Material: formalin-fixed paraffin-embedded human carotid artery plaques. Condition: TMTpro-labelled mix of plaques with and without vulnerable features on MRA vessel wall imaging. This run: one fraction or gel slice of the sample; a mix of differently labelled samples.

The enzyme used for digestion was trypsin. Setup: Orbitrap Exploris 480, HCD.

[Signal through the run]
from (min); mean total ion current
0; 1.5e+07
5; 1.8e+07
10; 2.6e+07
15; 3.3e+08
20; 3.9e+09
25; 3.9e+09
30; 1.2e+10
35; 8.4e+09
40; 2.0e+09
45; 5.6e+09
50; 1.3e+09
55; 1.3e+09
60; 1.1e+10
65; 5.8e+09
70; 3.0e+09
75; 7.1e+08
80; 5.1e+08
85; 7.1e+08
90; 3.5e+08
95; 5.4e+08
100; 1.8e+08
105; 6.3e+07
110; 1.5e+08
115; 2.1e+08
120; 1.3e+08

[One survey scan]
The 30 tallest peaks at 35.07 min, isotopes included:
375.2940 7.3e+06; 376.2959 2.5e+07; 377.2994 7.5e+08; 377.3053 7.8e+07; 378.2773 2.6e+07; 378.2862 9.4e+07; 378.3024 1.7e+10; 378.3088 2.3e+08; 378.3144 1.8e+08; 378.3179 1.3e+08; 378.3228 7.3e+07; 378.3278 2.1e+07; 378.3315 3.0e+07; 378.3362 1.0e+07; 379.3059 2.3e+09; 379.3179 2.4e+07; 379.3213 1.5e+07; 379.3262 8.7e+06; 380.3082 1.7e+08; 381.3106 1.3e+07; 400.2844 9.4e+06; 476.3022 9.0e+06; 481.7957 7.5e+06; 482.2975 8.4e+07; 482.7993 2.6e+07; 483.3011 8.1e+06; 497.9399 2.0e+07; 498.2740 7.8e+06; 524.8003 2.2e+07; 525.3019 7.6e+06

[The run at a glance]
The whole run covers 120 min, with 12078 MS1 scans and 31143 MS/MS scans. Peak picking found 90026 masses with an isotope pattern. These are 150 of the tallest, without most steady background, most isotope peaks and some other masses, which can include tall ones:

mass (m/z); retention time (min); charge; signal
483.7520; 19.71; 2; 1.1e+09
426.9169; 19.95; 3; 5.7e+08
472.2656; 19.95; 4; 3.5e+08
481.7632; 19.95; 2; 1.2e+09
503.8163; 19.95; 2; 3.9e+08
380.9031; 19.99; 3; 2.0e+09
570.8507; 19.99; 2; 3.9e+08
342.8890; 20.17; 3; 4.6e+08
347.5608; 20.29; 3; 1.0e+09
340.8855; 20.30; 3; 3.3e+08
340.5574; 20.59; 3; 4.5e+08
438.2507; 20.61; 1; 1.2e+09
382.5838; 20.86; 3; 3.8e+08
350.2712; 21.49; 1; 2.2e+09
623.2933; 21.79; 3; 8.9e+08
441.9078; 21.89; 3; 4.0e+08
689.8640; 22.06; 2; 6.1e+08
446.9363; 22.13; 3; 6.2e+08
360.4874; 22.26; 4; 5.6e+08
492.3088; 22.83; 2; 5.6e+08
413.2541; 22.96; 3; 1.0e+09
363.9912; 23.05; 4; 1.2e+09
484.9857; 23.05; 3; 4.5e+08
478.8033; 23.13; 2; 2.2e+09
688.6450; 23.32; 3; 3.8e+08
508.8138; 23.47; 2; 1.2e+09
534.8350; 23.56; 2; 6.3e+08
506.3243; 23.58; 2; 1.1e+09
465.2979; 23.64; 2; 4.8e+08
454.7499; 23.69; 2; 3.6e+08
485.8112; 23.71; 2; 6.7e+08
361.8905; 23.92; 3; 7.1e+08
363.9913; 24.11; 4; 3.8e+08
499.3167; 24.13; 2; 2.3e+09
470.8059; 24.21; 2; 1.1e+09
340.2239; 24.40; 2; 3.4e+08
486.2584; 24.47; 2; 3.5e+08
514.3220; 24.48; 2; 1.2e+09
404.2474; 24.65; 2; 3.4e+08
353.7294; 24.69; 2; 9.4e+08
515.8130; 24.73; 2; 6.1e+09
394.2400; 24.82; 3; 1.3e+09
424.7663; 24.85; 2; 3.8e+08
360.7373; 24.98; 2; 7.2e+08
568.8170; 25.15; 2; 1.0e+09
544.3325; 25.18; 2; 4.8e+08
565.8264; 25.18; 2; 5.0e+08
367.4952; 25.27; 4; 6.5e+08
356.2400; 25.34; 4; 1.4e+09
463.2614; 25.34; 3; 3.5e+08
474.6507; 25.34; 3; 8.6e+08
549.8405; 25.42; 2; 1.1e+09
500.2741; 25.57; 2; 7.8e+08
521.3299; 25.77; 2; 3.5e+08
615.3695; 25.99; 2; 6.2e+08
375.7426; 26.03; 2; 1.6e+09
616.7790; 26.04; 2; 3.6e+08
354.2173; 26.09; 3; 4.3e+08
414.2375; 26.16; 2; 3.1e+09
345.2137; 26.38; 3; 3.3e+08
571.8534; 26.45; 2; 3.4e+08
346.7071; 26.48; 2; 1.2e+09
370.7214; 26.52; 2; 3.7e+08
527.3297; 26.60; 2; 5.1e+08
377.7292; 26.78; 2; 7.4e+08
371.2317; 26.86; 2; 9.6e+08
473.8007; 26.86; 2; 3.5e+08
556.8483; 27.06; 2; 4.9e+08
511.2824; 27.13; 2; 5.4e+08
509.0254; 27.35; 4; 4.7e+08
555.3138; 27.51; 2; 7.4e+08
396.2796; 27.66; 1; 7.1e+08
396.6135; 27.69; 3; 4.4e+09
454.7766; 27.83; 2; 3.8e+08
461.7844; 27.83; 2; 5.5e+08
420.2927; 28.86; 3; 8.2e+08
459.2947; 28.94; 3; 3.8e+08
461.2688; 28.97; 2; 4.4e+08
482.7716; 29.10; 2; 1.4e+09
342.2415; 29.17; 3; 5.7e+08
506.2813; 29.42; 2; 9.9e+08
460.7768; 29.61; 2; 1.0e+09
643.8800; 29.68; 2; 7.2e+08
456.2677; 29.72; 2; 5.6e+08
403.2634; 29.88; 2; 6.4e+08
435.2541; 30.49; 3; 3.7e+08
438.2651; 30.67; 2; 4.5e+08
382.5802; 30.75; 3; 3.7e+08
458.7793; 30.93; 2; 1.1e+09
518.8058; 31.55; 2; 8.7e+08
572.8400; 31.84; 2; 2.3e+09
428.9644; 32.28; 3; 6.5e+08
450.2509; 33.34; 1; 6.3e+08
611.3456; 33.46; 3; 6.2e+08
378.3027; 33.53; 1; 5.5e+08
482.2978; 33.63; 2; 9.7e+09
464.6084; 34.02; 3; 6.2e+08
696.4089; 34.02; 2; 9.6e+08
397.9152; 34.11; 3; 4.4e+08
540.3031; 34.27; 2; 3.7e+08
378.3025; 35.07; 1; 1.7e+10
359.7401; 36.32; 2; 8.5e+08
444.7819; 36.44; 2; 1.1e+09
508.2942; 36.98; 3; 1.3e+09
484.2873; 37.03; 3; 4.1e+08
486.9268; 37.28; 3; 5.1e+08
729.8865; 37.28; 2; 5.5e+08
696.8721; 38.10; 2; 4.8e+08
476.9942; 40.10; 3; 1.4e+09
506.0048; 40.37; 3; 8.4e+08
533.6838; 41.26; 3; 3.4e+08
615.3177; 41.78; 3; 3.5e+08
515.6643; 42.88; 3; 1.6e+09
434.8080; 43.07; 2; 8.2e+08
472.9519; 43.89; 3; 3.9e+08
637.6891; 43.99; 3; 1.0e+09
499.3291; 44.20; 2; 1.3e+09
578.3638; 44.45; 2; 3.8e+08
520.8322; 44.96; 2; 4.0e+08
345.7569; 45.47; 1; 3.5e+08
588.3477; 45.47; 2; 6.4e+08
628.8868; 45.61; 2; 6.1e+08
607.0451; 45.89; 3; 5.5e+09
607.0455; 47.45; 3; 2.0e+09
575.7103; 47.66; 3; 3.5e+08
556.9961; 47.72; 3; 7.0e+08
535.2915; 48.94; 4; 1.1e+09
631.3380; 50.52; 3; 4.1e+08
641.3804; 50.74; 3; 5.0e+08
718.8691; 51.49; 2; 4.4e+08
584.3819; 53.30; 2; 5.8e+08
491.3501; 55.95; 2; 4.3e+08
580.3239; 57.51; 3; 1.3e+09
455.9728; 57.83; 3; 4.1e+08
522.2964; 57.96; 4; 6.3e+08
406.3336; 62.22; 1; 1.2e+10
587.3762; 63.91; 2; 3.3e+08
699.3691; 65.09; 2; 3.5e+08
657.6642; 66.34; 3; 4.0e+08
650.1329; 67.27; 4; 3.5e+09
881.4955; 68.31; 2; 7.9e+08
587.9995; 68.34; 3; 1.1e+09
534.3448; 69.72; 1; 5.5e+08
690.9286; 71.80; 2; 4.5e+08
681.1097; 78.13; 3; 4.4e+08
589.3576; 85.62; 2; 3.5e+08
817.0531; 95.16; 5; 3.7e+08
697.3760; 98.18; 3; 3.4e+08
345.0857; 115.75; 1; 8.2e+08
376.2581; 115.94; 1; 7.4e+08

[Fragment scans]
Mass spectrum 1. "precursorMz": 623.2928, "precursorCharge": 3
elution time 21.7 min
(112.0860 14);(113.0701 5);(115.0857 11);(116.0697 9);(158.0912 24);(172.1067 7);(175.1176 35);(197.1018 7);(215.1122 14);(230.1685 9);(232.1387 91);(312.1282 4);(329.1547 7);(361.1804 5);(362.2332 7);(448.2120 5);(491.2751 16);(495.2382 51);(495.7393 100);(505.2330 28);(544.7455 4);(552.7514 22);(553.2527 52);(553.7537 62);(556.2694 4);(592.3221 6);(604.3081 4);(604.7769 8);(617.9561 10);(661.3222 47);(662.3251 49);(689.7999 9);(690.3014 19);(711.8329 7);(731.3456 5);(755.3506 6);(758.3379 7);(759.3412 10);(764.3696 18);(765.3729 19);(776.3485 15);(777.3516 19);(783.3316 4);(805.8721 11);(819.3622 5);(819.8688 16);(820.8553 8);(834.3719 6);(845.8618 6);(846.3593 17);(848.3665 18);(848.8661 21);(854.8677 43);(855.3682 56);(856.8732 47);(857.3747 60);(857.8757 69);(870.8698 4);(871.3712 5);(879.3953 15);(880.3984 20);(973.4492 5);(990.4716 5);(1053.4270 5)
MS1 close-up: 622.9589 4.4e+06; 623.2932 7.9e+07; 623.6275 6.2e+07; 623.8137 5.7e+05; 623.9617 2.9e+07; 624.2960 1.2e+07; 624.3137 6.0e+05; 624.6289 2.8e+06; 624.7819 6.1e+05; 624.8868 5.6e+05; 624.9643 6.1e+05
Match: [TMTpro]-GETGDDGRDGVGSEGR
Conf.: confident, 99%
Not ruled out: none in contention
Source protein: Collagen alpha-3(VI) chain (COL6A3, P12111)
Assigned peaks:
  112.0860 imm(R-17)
  158.0912 y1-17
  175.1176 y1
  215.1122 y2-17
  232.1387 y2
  329.1547 internal-DGR
  361.1804 y3
  362.2332 b1
  448.2120 y4
  491.2751 b2
  495.2382 y10^2
  505.2330 y5
  552.7514 y11^2
  592.3221 b3
  661.3222 y7
  758.3379 y8-18
  764.3696 b5
  776.3485 y8
  879.3953 b6

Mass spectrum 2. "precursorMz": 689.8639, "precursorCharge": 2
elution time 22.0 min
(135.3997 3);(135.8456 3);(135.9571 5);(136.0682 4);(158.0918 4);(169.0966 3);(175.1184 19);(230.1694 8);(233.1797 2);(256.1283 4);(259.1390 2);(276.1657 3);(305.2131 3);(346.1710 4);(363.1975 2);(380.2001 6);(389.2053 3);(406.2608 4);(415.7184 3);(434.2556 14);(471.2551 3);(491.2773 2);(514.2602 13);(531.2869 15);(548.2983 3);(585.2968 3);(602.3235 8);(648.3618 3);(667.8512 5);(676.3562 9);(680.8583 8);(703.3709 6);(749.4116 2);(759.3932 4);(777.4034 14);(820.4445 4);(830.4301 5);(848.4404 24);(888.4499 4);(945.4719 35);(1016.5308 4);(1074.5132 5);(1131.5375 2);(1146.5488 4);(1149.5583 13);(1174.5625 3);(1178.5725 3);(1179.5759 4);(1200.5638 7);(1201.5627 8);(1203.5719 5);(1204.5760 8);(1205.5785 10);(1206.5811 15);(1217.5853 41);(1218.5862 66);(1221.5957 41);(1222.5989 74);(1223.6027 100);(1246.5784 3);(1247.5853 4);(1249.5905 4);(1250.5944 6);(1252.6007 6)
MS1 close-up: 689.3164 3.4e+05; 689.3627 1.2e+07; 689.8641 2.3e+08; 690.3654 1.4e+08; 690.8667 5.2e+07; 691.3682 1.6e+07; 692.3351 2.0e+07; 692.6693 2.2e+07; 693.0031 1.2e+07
Match: [TMTpro]-EGGQTAPASTR
Conf.: confident, 99%
Not ruled out: none in contention
Source protein: Gelsolin (GSN, P06396)
Assigned peaks:
  158.0918 y1-17
  175.1184 y1
  256.1283 internal-PAS
  259.1390 y2-17
  276.1657 y2
  305.2131 intact tag
  346.1710 y3-17
  363.1975 y3
  406.2608 a1
  434.2556 b1
  491.2773 b2
  514.2602 y5-17
  531.2869 y5
  548.2983 b3
  585.2968 y6-17
  602.3235 y6
  648.3618 a4
  676.3562 b4
  680.8583 parent-18^2
  703.3709 y7
  749.4116 a5
  759.3932 b5-18
  777.4034 b5
  820.4445 a6
  830.4301 b6-18
  848.4404 b6
  888.4499 y9
  945.4719 y10
  1016.5308 b8

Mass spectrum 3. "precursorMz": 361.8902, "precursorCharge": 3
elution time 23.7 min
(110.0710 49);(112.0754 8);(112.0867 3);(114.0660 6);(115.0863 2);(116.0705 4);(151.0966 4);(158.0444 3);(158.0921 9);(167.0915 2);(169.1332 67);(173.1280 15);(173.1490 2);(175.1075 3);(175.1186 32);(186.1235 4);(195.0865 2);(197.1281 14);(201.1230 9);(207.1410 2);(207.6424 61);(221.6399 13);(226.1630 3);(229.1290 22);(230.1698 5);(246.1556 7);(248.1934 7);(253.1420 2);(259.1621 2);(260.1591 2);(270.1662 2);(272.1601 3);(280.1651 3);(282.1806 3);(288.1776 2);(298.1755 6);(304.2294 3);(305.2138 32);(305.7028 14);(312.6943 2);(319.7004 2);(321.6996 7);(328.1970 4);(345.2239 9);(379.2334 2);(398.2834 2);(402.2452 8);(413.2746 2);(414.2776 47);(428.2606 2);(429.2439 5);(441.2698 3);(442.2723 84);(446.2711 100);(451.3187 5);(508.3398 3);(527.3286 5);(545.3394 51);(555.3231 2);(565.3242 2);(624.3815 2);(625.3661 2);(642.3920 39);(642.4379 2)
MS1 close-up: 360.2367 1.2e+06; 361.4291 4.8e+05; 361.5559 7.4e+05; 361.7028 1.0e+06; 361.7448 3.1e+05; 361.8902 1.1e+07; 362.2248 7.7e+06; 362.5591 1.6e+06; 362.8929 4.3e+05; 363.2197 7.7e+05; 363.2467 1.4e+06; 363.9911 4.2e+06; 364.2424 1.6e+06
Match: [TMTpro]-HPVTVAR
Conf.: confident, 99%
Not ruled out: none in contention
Source protein: Versican core protein (VCAN, P13611)
Assigned peaks:
  110.0710 imm(H)
  112.0867 imm(R-17)
  158.0921 y1-17
  169.1332 internal-PV-28
  173.1280 internal-VT-28
  175.1186 y1
  197.1281 internal-PV
  201.1230 internal-VT
  221.6399 b1^2
  229.1290 y2-17
  246.1556 y2
  270.1662 b2^2
  272.1601 internal-TVA
  280.1651 internal-PVT-18
  298.1755 internal-PVT
  305.2138 intact tag
  312.6943 y6-18^2
  319.7004 b3^2
  321.6996 y6^2
  328.1970 y3-17
  345.2239 y3
  414.2776 a1
  428.2606 y4-18
  429.2439 y4-17
  442.2723 b1
  446.2711 y4
  527.3286 y5-18
  545.3394 y5
  624.3815 y6-18
  625.3661 y6-17
  642.3920 y6

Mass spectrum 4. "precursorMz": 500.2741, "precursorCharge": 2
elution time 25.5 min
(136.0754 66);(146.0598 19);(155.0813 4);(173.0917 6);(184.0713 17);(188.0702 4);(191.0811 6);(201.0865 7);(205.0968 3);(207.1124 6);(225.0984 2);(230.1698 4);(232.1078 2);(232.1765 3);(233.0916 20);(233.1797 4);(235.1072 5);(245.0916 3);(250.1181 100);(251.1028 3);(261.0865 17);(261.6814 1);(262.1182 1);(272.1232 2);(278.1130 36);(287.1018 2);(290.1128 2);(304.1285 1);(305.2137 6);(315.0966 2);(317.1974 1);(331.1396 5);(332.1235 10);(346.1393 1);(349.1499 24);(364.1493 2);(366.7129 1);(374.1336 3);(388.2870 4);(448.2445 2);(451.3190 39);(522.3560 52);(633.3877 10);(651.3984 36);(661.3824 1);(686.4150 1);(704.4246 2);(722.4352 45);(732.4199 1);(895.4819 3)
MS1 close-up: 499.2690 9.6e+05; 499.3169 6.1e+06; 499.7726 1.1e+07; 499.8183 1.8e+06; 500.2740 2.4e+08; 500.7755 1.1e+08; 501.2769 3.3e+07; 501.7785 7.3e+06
Match: GGYAAEK[TMTpro]
Conf.: unlikely, 35%
Not ruled out: GGYAEAK[TMTpro] - unlikely, 25%
Source protein: Dynein axonemal assembly factor 1 (DNAAF1, Q8NEP3), if the peptide is right
Assigned peaks (best match):
  136.0754 imm(Y)
  173.0917 internal-AE-28
  201.0865 internal-AE
  207.1124 internal-YA-28
  235.1072 internal-YA
  250.1181 a3
  272.1232 internal-AAE
  278.1130 b3
  305.2137 intact tag
  331.1396 b4-18
  349.1499 b4
  451.3190 y1
  633.3877 y3-18
  651.3984 y3
  704.4246 y4-18
  722.4352 y4

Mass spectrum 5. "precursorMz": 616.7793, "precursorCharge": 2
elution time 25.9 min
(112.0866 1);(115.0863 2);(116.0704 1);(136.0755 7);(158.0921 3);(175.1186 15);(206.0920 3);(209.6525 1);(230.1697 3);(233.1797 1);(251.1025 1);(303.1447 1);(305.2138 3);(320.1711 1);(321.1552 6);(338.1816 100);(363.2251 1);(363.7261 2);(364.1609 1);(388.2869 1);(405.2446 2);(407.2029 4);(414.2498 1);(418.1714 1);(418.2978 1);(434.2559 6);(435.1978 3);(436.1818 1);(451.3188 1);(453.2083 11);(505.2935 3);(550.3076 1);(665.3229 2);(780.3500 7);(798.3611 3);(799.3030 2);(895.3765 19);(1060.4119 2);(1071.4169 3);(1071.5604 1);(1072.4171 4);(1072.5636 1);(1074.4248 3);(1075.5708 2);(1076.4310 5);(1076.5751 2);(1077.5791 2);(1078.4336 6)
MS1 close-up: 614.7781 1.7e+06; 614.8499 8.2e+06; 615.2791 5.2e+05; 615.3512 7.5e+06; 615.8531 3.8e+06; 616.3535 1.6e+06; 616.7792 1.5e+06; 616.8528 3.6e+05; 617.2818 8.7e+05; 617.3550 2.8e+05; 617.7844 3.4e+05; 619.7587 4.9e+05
Match: [TMTpro]-EAC[Carbamidomethyl]DDYR
Conf.: confident, 99%
Not ruled out: none in contention
Source protein: Matrix Gla protein (MGP, P08493)
Assigned peaks:
  112.0866 imm(R-17)
  136.0755 imm(Y)
  158.0921 y1-17
  175.1186 y1
  305.2138 intact tag
  320.1711 y2-18
  321.1552 y2-17
  338.1816 y2
  434.2559 b1
  435.1978 y3-18
  436.1818 y3-17
  453.2083 y3
  505.2935 b2
  665.3229 b3
  780.3500 b4
  799.3030 y6
  895.3765 b5

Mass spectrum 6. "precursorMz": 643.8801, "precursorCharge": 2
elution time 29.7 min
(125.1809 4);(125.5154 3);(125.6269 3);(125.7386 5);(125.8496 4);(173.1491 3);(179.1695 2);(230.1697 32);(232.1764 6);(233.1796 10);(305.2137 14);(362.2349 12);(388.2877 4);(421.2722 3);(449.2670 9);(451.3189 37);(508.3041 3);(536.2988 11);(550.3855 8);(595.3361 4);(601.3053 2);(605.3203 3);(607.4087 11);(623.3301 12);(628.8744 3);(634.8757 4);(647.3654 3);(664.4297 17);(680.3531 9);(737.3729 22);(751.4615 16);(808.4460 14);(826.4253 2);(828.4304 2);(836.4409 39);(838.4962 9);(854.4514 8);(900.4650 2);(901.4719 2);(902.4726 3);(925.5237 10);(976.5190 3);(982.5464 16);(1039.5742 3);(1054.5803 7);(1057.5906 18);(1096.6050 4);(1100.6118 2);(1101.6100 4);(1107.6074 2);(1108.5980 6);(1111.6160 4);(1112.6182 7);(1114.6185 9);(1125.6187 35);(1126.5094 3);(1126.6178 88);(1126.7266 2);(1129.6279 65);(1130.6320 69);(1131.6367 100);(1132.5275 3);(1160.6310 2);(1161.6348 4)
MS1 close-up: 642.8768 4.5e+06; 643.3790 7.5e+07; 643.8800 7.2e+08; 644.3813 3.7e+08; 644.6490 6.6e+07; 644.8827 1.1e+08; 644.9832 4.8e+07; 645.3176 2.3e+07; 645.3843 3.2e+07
Match: [TMTpro]-GSSSGGVK[TMTpro]
Conf.: confident, 99%
Not ruled out: none in contention
Source protein: Keratin, type II cytoskeletal 1 (KRT1, P04264) (or a close relative), a common contaminant
Assigned peaks:
  305.2137 intact tag
  362.2349 b1
  421.2722 a2
  449.2670 b2
  451.3189 y1
  508.3041 a3
  536.2988 b3
  550.3855 y2
  595.3361 a4
  605.3203 b4-18
  607.4087 y3
  623.3301 b4
  634.8757 parent-18^2
  664.4297 y4
  680.3531 b5
  737.3729 b6
  751.4615 y5
  808.4460 a7
  836.4409 b7
  838.4962 y6
  925.5237 y7

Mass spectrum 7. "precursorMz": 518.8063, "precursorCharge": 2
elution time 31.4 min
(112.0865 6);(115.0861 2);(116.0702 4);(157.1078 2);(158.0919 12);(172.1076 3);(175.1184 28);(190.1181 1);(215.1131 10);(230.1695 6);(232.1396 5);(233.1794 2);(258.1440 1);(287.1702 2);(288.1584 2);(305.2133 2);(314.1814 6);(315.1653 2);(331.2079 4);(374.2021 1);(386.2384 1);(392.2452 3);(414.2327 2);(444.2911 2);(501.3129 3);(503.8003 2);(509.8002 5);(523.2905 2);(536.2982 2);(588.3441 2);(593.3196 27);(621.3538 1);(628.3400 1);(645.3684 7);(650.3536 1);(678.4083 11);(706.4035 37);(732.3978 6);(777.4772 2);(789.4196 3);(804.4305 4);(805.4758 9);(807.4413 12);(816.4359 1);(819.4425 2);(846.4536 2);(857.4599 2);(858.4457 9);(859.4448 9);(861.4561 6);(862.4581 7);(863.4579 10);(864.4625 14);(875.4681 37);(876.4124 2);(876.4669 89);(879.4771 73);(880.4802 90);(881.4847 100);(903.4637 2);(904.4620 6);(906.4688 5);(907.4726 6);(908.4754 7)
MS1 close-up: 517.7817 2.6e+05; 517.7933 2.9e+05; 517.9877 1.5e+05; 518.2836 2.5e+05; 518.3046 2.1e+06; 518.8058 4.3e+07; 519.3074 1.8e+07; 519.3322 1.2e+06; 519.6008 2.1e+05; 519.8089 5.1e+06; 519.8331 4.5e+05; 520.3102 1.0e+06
Match: [TMTpro]-SGSGLVGR
Conf.: confident, 99%
Not ruled out: none in contention
Source protein: Clusterin (CLU, P10909)
Assigned peaks:
  112.0865 imm(R-17)
  157.1078 y1-18
  158.0919 y1-17
  175.1184 y1
  215.1131 y2-17
  232.1396 y2
  258.1440 internal-SGL
  305.2133 intact tag
  314.1814 y3-17
  315.1653 internal-GSGL
  331.2079 y3
  392.2452 b1
  444.2911 y4
  501.3129 y5
  509.8002 parent-18^2
  536.2982 b3
  588.3441 y6
  593.3196 b4
  628.3400 y7-17
  645.3684 y7
  678.4083 a5
  706.4035 b5
  777.4772 a6
  805.4758 b6

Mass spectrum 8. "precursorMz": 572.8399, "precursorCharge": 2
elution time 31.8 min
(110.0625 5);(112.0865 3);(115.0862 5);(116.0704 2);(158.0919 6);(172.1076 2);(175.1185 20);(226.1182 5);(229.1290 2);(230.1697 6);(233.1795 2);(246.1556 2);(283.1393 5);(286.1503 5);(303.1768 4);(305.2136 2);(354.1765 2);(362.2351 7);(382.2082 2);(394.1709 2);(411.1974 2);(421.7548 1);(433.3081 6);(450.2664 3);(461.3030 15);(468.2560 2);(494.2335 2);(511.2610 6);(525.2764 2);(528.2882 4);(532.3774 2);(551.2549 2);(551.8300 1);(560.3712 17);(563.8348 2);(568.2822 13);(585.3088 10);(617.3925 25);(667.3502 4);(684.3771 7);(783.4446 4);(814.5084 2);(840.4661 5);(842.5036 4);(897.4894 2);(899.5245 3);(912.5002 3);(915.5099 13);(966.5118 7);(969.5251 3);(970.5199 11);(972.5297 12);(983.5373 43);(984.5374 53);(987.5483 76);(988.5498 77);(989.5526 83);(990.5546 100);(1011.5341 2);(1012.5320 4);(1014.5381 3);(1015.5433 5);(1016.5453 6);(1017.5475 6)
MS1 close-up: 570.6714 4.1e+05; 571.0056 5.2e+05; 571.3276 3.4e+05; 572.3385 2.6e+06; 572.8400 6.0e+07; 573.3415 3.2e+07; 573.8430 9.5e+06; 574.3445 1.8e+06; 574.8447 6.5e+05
Match: [TMTpro]-GVVGPQGAR
Conf.: confident, 99%
Not ruled out: none in contention
Source protein: Collagen alpha-2(I) chain (COL1A2, P08123)
Assigned peaks:
  112.0865 imm(R-17)
  158.0919 y1-17
  175.1185 y1
  229.1290 y2-17
  246.1556 y2
  283.1393 internal-GPQ
  286.1503 y3-17
  303.1768 y3
  305.2136 intact tag
  354.1765 internal-PQGA
  362.2351 b1
  382.2082 internal-VGPQ
  433.3081 a2
  461.3030 b2
  511.2610 y5-17
  528.2882 y5
  532.3774 a3
  560.3712 b3
  563.8348 parent-18^2
  568.2822 y6-17
  585.3088 y6
  617.3925 b4
  667.3502 y7-17
  684.3771 y7
  783.4446 y8
  814.5084 a6
  842.5036 b6
  899.5245 b7

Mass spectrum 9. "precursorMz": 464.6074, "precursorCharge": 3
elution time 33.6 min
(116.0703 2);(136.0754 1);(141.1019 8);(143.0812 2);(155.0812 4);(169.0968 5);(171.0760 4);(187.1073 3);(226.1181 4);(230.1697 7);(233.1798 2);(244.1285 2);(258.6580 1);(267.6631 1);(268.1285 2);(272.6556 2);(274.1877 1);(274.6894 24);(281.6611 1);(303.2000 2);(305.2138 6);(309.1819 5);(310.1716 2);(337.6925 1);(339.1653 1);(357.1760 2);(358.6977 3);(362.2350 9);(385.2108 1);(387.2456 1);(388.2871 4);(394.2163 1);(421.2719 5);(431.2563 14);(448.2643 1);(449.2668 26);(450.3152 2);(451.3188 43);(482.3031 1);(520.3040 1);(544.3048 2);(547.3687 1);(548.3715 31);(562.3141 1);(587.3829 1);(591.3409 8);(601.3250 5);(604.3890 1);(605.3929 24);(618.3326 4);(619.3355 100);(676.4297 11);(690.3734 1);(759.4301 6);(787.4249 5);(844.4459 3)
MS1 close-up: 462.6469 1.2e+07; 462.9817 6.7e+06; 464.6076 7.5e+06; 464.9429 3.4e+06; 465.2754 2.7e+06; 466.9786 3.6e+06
Match: [TMTpro]-GSP[Oxidation]GPAGPK[TMTpro]
Conf.: probable, 90%
Not ruled out: none in contention
Source protein: Collagen alpha-1(I) chain (COL1A1, P02452)
Assigned peaks:
  141.1019 internal-PA-28
  143.0812 internal-P[Oxidation]G-28
  155.0812 internal-GP
  169.0968 internal-PA
  171.0760 internal-P[Oxidation]G
  226.1181 internal-GPA
  268.1285 internal-P[Oxidation]GP
  274.6894 y2^2
  303.2000 y3^2
  305.2138 intact tag
  339.1653 internal-P[Oxidation]GPA
  362.2350 b1
  387.2456 y5^2
  421.2719 a2
  431.2563 b2-18
  449.2668 b2
  451.3188 y1
  544.3048 b3-18
  548.3715 y2
  562.3141 b3
  587.3829 y3-18
  591.3409 a4
  601.3250 b4-18
  605.3929 y3
  619.3355 b4
  676.4297 y4
  759.4301 a6
  787.4249 b6
  844.4459 b7

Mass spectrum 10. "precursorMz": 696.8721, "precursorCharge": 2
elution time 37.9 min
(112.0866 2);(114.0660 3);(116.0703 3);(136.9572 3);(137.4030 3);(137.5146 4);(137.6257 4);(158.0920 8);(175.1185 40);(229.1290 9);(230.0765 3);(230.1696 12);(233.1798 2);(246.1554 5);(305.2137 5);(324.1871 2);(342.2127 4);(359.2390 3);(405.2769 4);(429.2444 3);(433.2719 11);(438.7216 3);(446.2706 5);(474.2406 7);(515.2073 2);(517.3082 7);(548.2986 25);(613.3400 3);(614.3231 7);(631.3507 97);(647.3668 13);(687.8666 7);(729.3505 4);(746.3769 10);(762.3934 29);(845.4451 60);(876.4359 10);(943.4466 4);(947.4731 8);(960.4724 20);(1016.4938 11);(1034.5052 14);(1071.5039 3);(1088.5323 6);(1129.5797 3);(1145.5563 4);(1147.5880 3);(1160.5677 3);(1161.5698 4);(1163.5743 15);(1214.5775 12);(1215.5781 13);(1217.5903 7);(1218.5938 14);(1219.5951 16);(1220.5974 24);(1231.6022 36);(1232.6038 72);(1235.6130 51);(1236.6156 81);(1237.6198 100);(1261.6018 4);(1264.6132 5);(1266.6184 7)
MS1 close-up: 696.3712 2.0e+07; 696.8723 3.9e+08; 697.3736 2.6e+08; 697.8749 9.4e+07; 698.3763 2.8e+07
Match: [TMTpro]-QDVDNASLAR
Conf.: confident, 99%
Not ruled out: none in contention
Source protein: Vimentin (VIM, P08670)
Assigned peaks:
  112.0866 imm(R-17)
  158.0920 y1-17
  175.1185 y1
  229.1290 y2-17
  230.0765 internal-DN
  246.1554 y2
  305.2137 intact tag
  342.2127 y3-17
  359.2390 y3
  405.2769 a1
  429.2444 y4-17
  433.2719 b1
  446.2706 y4
  517.3082 y5
  548.2986 b2
  613.3400 y6-18
  614.3231 y6-17
  631.3507 y6
  647.3668 b3
  687.8666 parent-18^2
  729.3505 y7-17
  746.3769 y7
  762.3934 b4
  845.4451 y8
  876.4359 b5
  943.4466 y9-17
  947.4731 b6
  960.4724 y9
  1016.4938 b7-18
  1034.5052 b7
  1129.5797 b8-18
  1147.5880 b8

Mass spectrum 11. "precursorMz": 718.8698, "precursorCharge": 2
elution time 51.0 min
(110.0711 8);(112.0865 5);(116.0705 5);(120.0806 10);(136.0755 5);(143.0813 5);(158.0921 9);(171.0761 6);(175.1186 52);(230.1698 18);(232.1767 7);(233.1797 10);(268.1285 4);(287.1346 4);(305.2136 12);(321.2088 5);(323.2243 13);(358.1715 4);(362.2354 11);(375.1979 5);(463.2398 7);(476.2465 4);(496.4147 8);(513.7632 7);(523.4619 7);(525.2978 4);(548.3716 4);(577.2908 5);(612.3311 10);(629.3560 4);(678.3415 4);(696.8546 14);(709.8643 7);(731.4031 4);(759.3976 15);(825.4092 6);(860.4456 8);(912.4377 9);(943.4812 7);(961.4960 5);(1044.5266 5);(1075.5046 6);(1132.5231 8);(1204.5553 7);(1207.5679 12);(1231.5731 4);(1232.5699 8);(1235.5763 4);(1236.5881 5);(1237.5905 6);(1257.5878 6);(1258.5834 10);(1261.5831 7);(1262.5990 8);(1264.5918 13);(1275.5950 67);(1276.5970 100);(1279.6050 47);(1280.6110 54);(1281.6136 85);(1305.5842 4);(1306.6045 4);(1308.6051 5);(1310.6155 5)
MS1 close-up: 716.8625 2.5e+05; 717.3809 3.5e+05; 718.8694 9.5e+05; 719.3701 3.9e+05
Match: [TMTpro]-GYSFTTTAER
Conf.: confident, 99%
Not ruled out: none in contention
Source protein: Actin, cytoplasmic 2 (ACTG1, P63261) (or a close relative)
Assigned peaks:
  112.0865 imm(R-17)
  120.0806 imm(F)
  136.0755 imm(Y)
  158.0921 y1-17
  175.1186 y1
  287.1346 y2-17
  305.2136 intact tag
  358.1715 y3-17
  362.2354 b1
  375.1979 y3
  476.2465 y4
  525.2978 b2
  577.2908 y5
  612.3311 b3
  678.3415 y6
  709.8643 parent-18^2
  731.4031 a4
  759.3976 b4
  825.4092 y7
  860.4456 b5
  912.4377 y8
  943.4812 b6-18
  961.4960 b6
  1044.5266 b7-18
  1075.5046 y9

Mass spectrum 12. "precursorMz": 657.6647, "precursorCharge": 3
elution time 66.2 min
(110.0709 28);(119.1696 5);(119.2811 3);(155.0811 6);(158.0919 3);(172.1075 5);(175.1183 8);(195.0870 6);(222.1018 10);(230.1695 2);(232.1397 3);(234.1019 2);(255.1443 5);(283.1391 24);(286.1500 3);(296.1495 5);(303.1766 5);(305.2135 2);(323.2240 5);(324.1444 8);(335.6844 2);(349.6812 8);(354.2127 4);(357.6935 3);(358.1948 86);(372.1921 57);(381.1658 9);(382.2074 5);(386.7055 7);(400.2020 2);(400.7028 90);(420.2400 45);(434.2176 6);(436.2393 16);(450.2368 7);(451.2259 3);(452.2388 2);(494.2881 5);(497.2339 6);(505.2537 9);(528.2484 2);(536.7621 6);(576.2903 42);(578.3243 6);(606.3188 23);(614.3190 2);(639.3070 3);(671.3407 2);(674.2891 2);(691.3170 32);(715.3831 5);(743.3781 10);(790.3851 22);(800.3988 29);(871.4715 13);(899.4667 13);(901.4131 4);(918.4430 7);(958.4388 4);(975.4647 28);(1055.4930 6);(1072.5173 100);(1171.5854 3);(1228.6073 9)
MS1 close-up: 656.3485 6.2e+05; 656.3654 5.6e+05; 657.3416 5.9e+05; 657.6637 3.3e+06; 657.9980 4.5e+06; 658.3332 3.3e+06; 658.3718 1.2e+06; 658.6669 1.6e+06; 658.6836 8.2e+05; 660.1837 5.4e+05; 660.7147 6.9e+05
Match: [TMTpro]-DWHGVPGQVDAAMAGR
Conf.: confident, 99%
Not ruled out: none in contention
Source protein: Vitronectin (VTN, P04004)
Assigned peaks:
  110.0709 imm(H)
  155.0811 internal-PG
  158.0919 y1-17
  175.1183 y1
  195.0870 internal-HG
  232.1397 y2
  283.1391 internal-PGQ
  286.1500 y3-17
  296.1495 internal-WH-28
  303.1766 y3
  305.2135 intact tag
  324.1444 internal-WH
  372.1921 b3^2
  381.1658 internal-WHG
  382.2074 internal-VPGQ
  400.7028 b4^2
  420.2400 b1
  434.2176 y4
  450.2368 b5^2
  497.2339 internal-PGQVD
  505.2537 y5
  528.2484 y11-17^2
  536.7621 y11^2
  576.2903 y6
  578.3243 a2
  606.3188 b2
  674.2891 y7-17
  691.3170 y7
  715.3831 a3
  743.3781 b3
  790.3851 y8
  800.3988 b4
  871.4715 a5
  899.4667 b5
  901.4131 y9-17
  918.4430 y9
  958.4388 y10-17
  975.4647 y10
  1055.4930 y11-17
  1072.5173 y11
  1171.5854 y12
  1228.6073 y13

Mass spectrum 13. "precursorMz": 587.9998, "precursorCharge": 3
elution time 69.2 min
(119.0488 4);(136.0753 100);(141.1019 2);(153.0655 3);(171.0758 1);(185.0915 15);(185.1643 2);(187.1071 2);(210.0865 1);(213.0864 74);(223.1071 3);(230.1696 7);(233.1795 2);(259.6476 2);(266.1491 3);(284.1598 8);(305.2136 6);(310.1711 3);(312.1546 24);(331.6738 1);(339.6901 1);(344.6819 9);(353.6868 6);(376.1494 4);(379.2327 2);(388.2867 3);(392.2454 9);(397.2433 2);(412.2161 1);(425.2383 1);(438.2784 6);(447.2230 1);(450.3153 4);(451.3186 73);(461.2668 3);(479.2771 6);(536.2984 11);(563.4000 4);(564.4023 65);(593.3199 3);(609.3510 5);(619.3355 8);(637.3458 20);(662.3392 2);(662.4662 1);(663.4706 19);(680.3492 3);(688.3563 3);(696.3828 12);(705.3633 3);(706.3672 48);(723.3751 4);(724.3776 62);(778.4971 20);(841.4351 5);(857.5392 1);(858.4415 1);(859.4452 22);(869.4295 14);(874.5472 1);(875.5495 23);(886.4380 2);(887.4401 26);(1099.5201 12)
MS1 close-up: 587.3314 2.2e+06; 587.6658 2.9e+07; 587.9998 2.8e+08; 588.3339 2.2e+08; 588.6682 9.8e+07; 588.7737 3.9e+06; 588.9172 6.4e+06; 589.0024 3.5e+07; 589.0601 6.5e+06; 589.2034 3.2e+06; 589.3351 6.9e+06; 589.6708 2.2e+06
Match: [TMTpro]-SSGTSYPDVLK[TMTpro]
Conf.: confident, 99%
Not ruled out: none in contention
Source protein: Serine protease 1 (PRSS1, P00760, Bos taurus), a common contaminant
Assigned peaks:
  136.0753 imm(Y)
  185.0915 internal-PD-28
  213.0864 internal-PD
  305.2136 intact tag
  312.1546 internal-PDV
  376.1494 internal-YPD
  392.2454 b1
  425.2383 internal-PDVL
  438.2784 y5^2
  451.3186 y1
  461.2668 b2-18
  479.2771 b2
  536.2984 b3
  564.4023 y2
  609.3510 a4
  619.3355 b4-18
  637.3458 b4
  663.4706 y3
  696.3828 a5
  706.3672 b5-18
  724.3776 b5
  778.4971 y4
  857.5392 y5-18
  859.4452 a6
  869.4295 b6-18
  875.5495 y5
  887.4401 b6
  1099.5201 b8

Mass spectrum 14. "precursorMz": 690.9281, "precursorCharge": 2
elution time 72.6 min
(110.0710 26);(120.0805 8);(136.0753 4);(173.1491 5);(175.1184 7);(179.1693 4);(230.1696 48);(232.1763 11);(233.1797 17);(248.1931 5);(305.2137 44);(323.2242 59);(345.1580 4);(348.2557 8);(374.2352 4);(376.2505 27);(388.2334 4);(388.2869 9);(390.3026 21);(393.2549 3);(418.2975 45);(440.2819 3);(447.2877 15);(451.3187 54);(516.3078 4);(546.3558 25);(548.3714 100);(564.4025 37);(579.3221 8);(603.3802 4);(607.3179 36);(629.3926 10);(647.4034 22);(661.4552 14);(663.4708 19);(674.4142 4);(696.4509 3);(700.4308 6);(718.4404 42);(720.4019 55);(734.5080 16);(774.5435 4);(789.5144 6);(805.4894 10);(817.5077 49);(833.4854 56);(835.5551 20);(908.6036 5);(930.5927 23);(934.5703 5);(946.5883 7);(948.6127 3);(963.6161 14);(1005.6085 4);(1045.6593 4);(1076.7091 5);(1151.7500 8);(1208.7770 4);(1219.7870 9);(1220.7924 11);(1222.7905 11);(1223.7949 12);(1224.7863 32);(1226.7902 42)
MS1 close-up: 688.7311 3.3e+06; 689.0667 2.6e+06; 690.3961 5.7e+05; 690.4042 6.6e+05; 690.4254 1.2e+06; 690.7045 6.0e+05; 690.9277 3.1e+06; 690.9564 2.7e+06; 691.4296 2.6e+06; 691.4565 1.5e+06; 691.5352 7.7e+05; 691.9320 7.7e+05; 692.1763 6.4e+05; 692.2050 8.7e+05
Match: [TMTpro]-AAC[Carbamidomethyl]LLPK[TMTpro]
Conf.: confident, 99%
Not ruled out: none in contention
Source protein: Albumin (ALB, P02768)
Assigned peaks:
  305.2137 intact tag
  345.1580 internal-AC[Carbamidomethyl]L
  348.2557 a1
  376.2505 b1
  447.2877 b2
  451.3187 y1
  548.3714 y2
  579.3221 a3
  607.3179 b3
  661.4552 y3
  720.4019 b4
  774.5435 y4
  805.4894 a5
  833.4854 b5
  934.5703 y5
  1005.6085 y6

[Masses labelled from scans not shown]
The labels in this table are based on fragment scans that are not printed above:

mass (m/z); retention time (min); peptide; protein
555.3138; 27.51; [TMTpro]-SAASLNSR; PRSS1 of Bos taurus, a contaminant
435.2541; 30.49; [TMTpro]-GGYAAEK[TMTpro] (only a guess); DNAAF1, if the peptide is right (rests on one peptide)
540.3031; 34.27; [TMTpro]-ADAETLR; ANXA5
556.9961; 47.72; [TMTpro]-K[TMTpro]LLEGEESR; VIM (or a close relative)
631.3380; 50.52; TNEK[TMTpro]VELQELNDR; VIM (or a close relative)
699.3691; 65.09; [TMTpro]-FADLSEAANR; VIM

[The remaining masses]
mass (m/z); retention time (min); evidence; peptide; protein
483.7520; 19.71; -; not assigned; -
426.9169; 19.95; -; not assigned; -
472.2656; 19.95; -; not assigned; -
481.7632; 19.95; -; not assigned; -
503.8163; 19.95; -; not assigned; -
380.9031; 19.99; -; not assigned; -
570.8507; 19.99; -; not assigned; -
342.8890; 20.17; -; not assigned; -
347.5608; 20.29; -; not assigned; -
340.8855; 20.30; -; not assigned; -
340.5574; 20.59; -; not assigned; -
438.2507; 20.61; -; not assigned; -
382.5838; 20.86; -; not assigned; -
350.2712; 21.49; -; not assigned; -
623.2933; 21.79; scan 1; [TMTpro]-GETGDDGRDGVGSEGR; COL6A3
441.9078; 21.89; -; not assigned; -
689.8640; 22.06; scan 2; [TMTpro]-EGGQTAPASTR; GSN
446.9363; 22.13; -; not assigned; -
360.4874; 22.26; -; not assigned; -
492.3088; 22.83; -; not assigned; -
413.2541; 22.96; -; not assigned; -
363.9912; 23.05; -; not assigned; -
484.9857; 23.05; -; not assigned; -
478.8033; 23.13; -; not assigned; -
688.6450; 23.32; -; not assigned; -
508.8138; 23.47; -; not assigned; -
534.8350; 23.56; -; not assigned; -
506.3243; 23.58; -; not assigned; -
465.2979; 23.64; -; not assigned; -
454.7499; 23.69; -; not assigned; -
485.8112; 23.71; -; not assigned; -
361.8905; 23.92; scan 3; [TMTpro]-HPVTVAR; VCAN
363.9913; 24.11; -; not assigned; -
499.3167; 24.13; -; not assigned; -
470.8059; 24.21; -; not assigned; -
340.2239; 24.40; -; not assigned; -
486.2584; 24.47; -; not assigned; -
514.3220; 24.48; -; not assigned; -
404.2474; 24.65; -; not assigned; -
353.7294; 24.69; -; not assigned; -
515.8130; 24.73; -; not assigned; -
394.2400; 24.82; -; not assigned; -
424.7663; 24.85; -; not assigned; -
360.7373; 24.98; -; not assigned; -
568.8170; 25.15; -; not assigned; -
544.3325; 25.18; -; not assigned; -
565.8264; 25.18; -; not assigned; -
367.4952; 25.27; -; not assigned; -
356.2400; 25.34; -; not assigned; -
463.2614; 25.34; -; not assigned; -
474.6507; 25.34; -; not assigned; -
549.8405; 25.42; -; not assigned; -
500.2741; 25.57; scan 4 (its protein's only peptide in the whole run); GGYAAEK[TMTpro] (only a guess); DNAAF1, if the peptide is right (rests on one peptide)
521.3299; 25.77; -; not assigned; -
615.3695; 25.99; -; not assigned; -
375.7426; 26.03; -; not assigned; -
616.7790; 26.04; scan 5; [TMTpro]-EAC[Carbamidomethyl]DDYR; MGP
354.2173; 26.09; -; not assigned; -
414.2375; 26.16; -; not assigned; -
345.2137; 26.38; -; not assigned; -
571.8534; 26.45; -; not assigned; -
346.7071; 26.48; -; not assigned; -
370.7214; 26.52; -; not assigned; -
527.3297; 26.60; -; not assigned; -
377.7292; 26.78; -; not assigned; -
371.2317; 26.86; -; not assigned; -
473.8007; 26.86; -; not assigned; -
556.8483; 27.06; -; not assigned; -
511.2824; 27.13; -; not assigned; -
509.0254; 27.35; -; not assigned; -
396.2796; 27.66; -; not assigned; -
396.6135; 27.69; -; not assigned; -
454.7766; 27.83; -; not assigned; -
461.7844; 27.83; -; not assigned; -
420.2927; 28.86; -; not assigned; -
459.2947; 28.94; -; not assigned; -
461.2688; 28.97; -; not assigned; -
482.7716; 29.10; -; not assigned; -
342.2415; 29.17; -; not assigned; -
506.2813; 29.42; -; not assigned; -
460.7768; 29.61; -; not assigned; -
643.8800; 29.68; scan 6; [TMTpro]-GSSSGGVK[TMTpro]; KRT1 (or a close relative), a contaminant
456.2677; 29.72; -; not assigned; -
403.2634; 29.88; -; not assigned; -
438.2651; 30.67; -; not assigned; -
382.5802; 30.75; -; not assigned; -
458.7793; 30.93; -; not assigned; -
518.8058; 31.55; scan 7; [TMTpro]-SGSGLVGR; CLU
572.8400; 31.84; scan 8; [TMTpro]-GVVGPQGAR; COL1A2
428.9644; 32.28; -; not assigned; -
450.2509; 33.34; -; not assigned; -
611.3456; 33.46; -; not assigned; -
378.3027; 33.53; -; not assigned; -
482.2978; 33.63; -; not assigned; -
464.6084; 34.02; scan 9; [TMTpro]-GSP[Oxidation]GPAGPK[TMTpro]; COL1A1
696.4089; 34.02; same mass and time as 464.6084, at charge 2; [TMTpro]-GSP[Oxidation]GPAGPK[TMTpro]; COL1A1
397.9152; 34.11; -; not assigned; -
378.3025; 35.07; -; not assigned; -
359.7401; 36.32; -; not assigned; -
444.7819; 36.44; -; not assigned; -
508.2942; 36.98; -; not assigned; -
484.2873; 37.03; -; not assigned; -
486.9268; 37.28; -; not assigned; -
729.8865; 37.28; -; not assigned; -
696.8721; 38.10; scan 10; [TMTpro]-QDVDNASLAR; VIM
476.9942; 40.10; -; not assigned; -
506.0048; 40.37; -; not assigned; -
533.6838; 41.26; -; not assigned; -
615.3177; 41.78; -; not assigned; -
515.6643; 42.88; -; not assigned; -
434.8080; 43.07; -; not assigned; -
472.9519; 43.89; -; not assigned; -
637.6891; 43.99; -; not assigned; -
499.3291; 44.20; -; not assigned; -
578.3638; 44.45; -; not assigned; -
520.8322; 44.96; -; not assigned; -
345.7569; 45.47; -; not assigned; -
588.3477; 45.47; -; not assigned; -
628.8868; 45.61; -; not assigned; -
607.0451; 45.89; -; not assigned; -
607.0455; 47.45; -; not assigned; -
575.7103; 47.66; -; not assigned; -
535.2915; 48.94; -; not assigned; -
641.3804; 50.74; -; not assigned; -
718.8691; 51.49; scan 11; [TMTpro]-GYSFTTTAER; ACTG1 (or a close relative)
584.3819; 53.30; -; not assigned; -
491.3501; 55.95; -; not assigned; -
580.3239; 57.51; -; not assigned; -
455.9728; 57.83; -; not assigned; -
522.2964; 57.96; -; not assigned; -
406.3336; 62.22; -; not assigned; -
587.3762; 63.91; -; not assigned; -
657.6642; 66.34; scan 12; [TMTpro]-DWHGVPGQVDAAMAGR; VTN
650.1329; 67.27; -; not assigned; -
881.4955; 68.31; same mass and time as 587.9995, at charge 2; [TMTpro]-SSGTSYPDVLK[TMTpro]; PRSS1 of Bos taurus, a contaminant
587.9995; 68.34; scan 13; [TMTpro]-SSGTSYPDVLK[TMTpro]; PRSS1 of Bos taurus, a contaminant
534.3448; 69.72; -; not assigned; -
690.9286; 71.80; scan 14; [TMTpro]-AAC[Carbamidomethyl]LLPK[TMTpro]; ALB
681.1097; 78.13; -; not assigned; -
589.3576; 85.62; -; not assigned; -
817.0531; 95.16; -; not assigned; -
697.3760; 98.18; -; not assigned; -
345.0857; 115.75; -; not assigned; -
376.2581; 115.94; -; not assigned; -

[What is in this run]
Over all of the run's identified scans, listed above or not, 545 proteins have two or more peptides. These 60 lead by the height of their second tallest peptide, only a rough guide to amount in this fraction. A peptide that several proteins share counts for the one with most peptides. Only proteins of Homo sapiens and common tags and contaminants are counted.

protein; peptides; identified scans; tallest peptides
Serine protease 1 (PRSS1, P00760, Bos taurus), a common contaminant; 19; 164; 1.1e+09 7.4e+08 3.0e+08
Vimentin (VIM, P08670); 42; 81; 7.0e+08 4.8e+08 4.1e+08
Collagen alpha-2(I) chain (COL1A2, P08123); 22; 38; 2.3e+09 4.5e+08 6.4e+07
Keratin, type II cytoskeletal 1 (KRT1, P04264), a common contaminant; 37; 53; 7.2e+08 3.2e+08 8.3e+07
Collagen alpha-1(III) chain (COL3A1, P02461); 19; 32; 4.4e+08 2.9e+08 1.0e+08
Albumin (ALB, P02768); 70; 102; 4.5e+08 2.7e+08 1.8e+08
Fibronectin (FN1, P02751); 55; 71; 3.6e+08 2.6e+08 1.7e+08
Complement C3 (C3, P01024); 42; 52; 2.2e+08 2.0e+08 1.3e+08
Basement membrane-specific heparan sulfate proteoglycan core protein (HSPG2, P98160); 29; 33; 2.1e+08 1.9e+08 4.8e+07
Hemoglobin subunit alpha (HBA1, P69905); 14; 26; 2.8e+08 1.9e+08 4.0e+07
Fibrinogen alpha chain (FGA, P02671); 29; 51; 1.8e+08 1.5e+08 4.3e+07
Collagen alpha-3(VI) chain (COL6A3, P12111); 59; 84; 8.9e+08 1.4e+08 1.4e+08
Fibrinogen beta chain (FGB, P02675); 31; 44; 3.0e+08 1.4e+08 2.2e+07
Immunoglobulin heavy constant mu (IGHM, P01871); 21; 37; 2.6e+08 1.4e+08 1.9e+07
Fibrillin-1 (FBN1, P35555); 18; 25; 2.1e+08 1.4e+08 3.5e+07
Collagen alpha-1(I) chain (COL1A1, P02452); 26; 73; 6.2e+08 1.2e+08 1.1e+08
Apolipoprotein B-100 (APOB, P04114); 84; 114; 1.7e+08 1.1e+08 1.0e+08
Myosin-11 (MYH11, P35749); 45; 51; 2.9e+08 1.1e+08 8.9e+07
Myosin-10 (MYH10, P35580); 49; 61; 1.7e+08 9.7e+07 7.3e+07
Lysozyme C (LYZ, P61626); 5; 9; 3.3e+08 9.3e+07 2.1e+06
Alpha-2-macroglobulin (A2M, P01023); 32; 46; 1.2e+08 9.2e+07 7.3e+06
Collagen alpha-2(VI) chain (COL6A2, P12110); 11; 17; 1.8e+08 9.0e+07 3.4e+07
Histone H4 (H4C1, P62805); 6; 11; 3.0e+08 8.6e+07 1.3e+07
Annexin A2 (ANXA2, P07355); 15; 25; 1.6e+08 8.2e+07 2.7e+07
Glyceraldehyde-3-phosphate dehydrogenase (GAPDH, P04406); 14; 18; 1.9e+08 8.2e+07 2.4e+07
Filamin-A (FLNA, P21333); 49; 64; 9.3e+07 7.9e+07 3.8e+07
Myosin-9 (MYH9, P35579); 29; 37; 9.8e+07 7.2e+07 6.6e+07
Prelamin-A/C (LMNA, P02545); 18; 25; 6.9e+07 6.4e+07 5.6e+07
Annexin A5 (ANXA5, P08758); 6; 11; 3.7e+08 5.1e+07 1.8e+07
Heat shock protein beta-1 (HSPB1, P04792); 4; 4; 1.0e+08 4.9e+07 1.5e+06
Vinculin (VCL, P18206); 28; 35; 5.7e+07 4.5e+07 1.5e+07
Plectin (PLEC, Q15149); 21; 23; 4.9e+07 4.3e+07 1.3e+07
Tropomyosin alpha-1 chain (TPM1, P09493); 18; 26; 1.8e+08 4.0e+07 2.0e+07
Talin-1 (TLN1, Q9Y490); 23; 24; 4.2e+07 3.8e+07 1.7e+07
Complement C5 (C5, P01031); 15; 20; 3.8e+07 3.6e+07 3.3e+07
Fibrinogen gamma chain (FGG, P02679); 18; 31; 1.8e+08 3.5e+07 3.2e+07
Vitronectin (VTN, P04004); 16; 41; 4.0e+08 3.4e+07 1.0e+07
Haptoglobin (HP, P00738); 9; 14; 4.5e+07 3.4e+07 3.7e+06
Gelsolin (GSN, P06396); 7; 8; 6.1e+08 3.3e+07 7.8e+06
Actin, cytoplasmic 2 (ACTG1, P63261) (or a close relative); 25; 48; 4.4e+08 3.1e+07 1.6e+07
Clusterin (CLU, P10909); 8; 14; 8.7e+08 3.1e+07 2.1e+07
Moesin (MSN, P26038); 10; 12; 5.6e+07 3.0e+07 2.2e+07
Alpha-enolase (ENO1, P06733); 8; 8; 2.5e+08 2.9e+07 8.0e+06
Neuroblast differentiation-associated protein AHNAK (AHNAK, Q09666); 21; 23; 4.3e+07 2.8e+07 4.8e+06
Collagen alpha-1(V) chain (COL5A1, P20908); 7; 14; 7.6e+07 2.7e+07 1.4e+07
Immunoglobulin kappa light chain (P0DOX7) (or a close relative); 12; 24; 3.8e+07 2.6e+07 2.1e+06
Matrix Gla protein (MGP, P08493); 5; 13; 3.6e+08 2.5e+07 5.5e+06
Inter-alpha-trypsin inhibitor heavy chain H2 (ITIH2, P19823); 15; 20; 3.6e+07 2.3e+07 1.1e+07
Apolipoprotein A-I (APOA1, P02647); 16; 25; 8.1e+07 2.2e+07 1.3e+07
Transgelin-2 (TAGLN2, P37802); 9; 12; 2.6e+07 2.2e+07 8.5e+06
Tenascin (TNC, P24821); 15; 18; 3.6e+07 2.1e+07 1.7e+07
Versican core protein (VCAN, P13611); 9; 10; 7.1e+08 2.1e+07 1.8e+07
Apolipoprotein A-IV (APOA4, P06727); 8; 9; 4.3e+07 2.1e+07 4.0e+06
Caldesmon (CALD1, Q05682); 16; 20; 1.1e+08 2.0e+07 2.0e+07
Transgelin (TAGLN, Q01995); 14; 21; 4.1e+07 1.9e+07 9.0e+06
Alpha-1-antitrypsin (SERPINA1, P01009); 10; 11; 7.5e+07 1.9e+07 3.1e+06
Adipocyte enhancer-binding protein 1 (AEBP1, Q8IUX7); 5; 6; 2.2e+07 1.9e+07 2.4e+06
Collagen alpha-1(VI) chain (COL6A1, P12109); 19; 26; 2.3e+08 1.8e+07 1.1e+07
Complement component C9 (C9, P02748); 17; 21; 3.9e+07 1.8e+07 7.9e+06
Eukaryotic translation initiation factor 3 subunit A (EIF3A, Q14152); 6; 7; 1.9e+07 1.8e+07 7.0e+06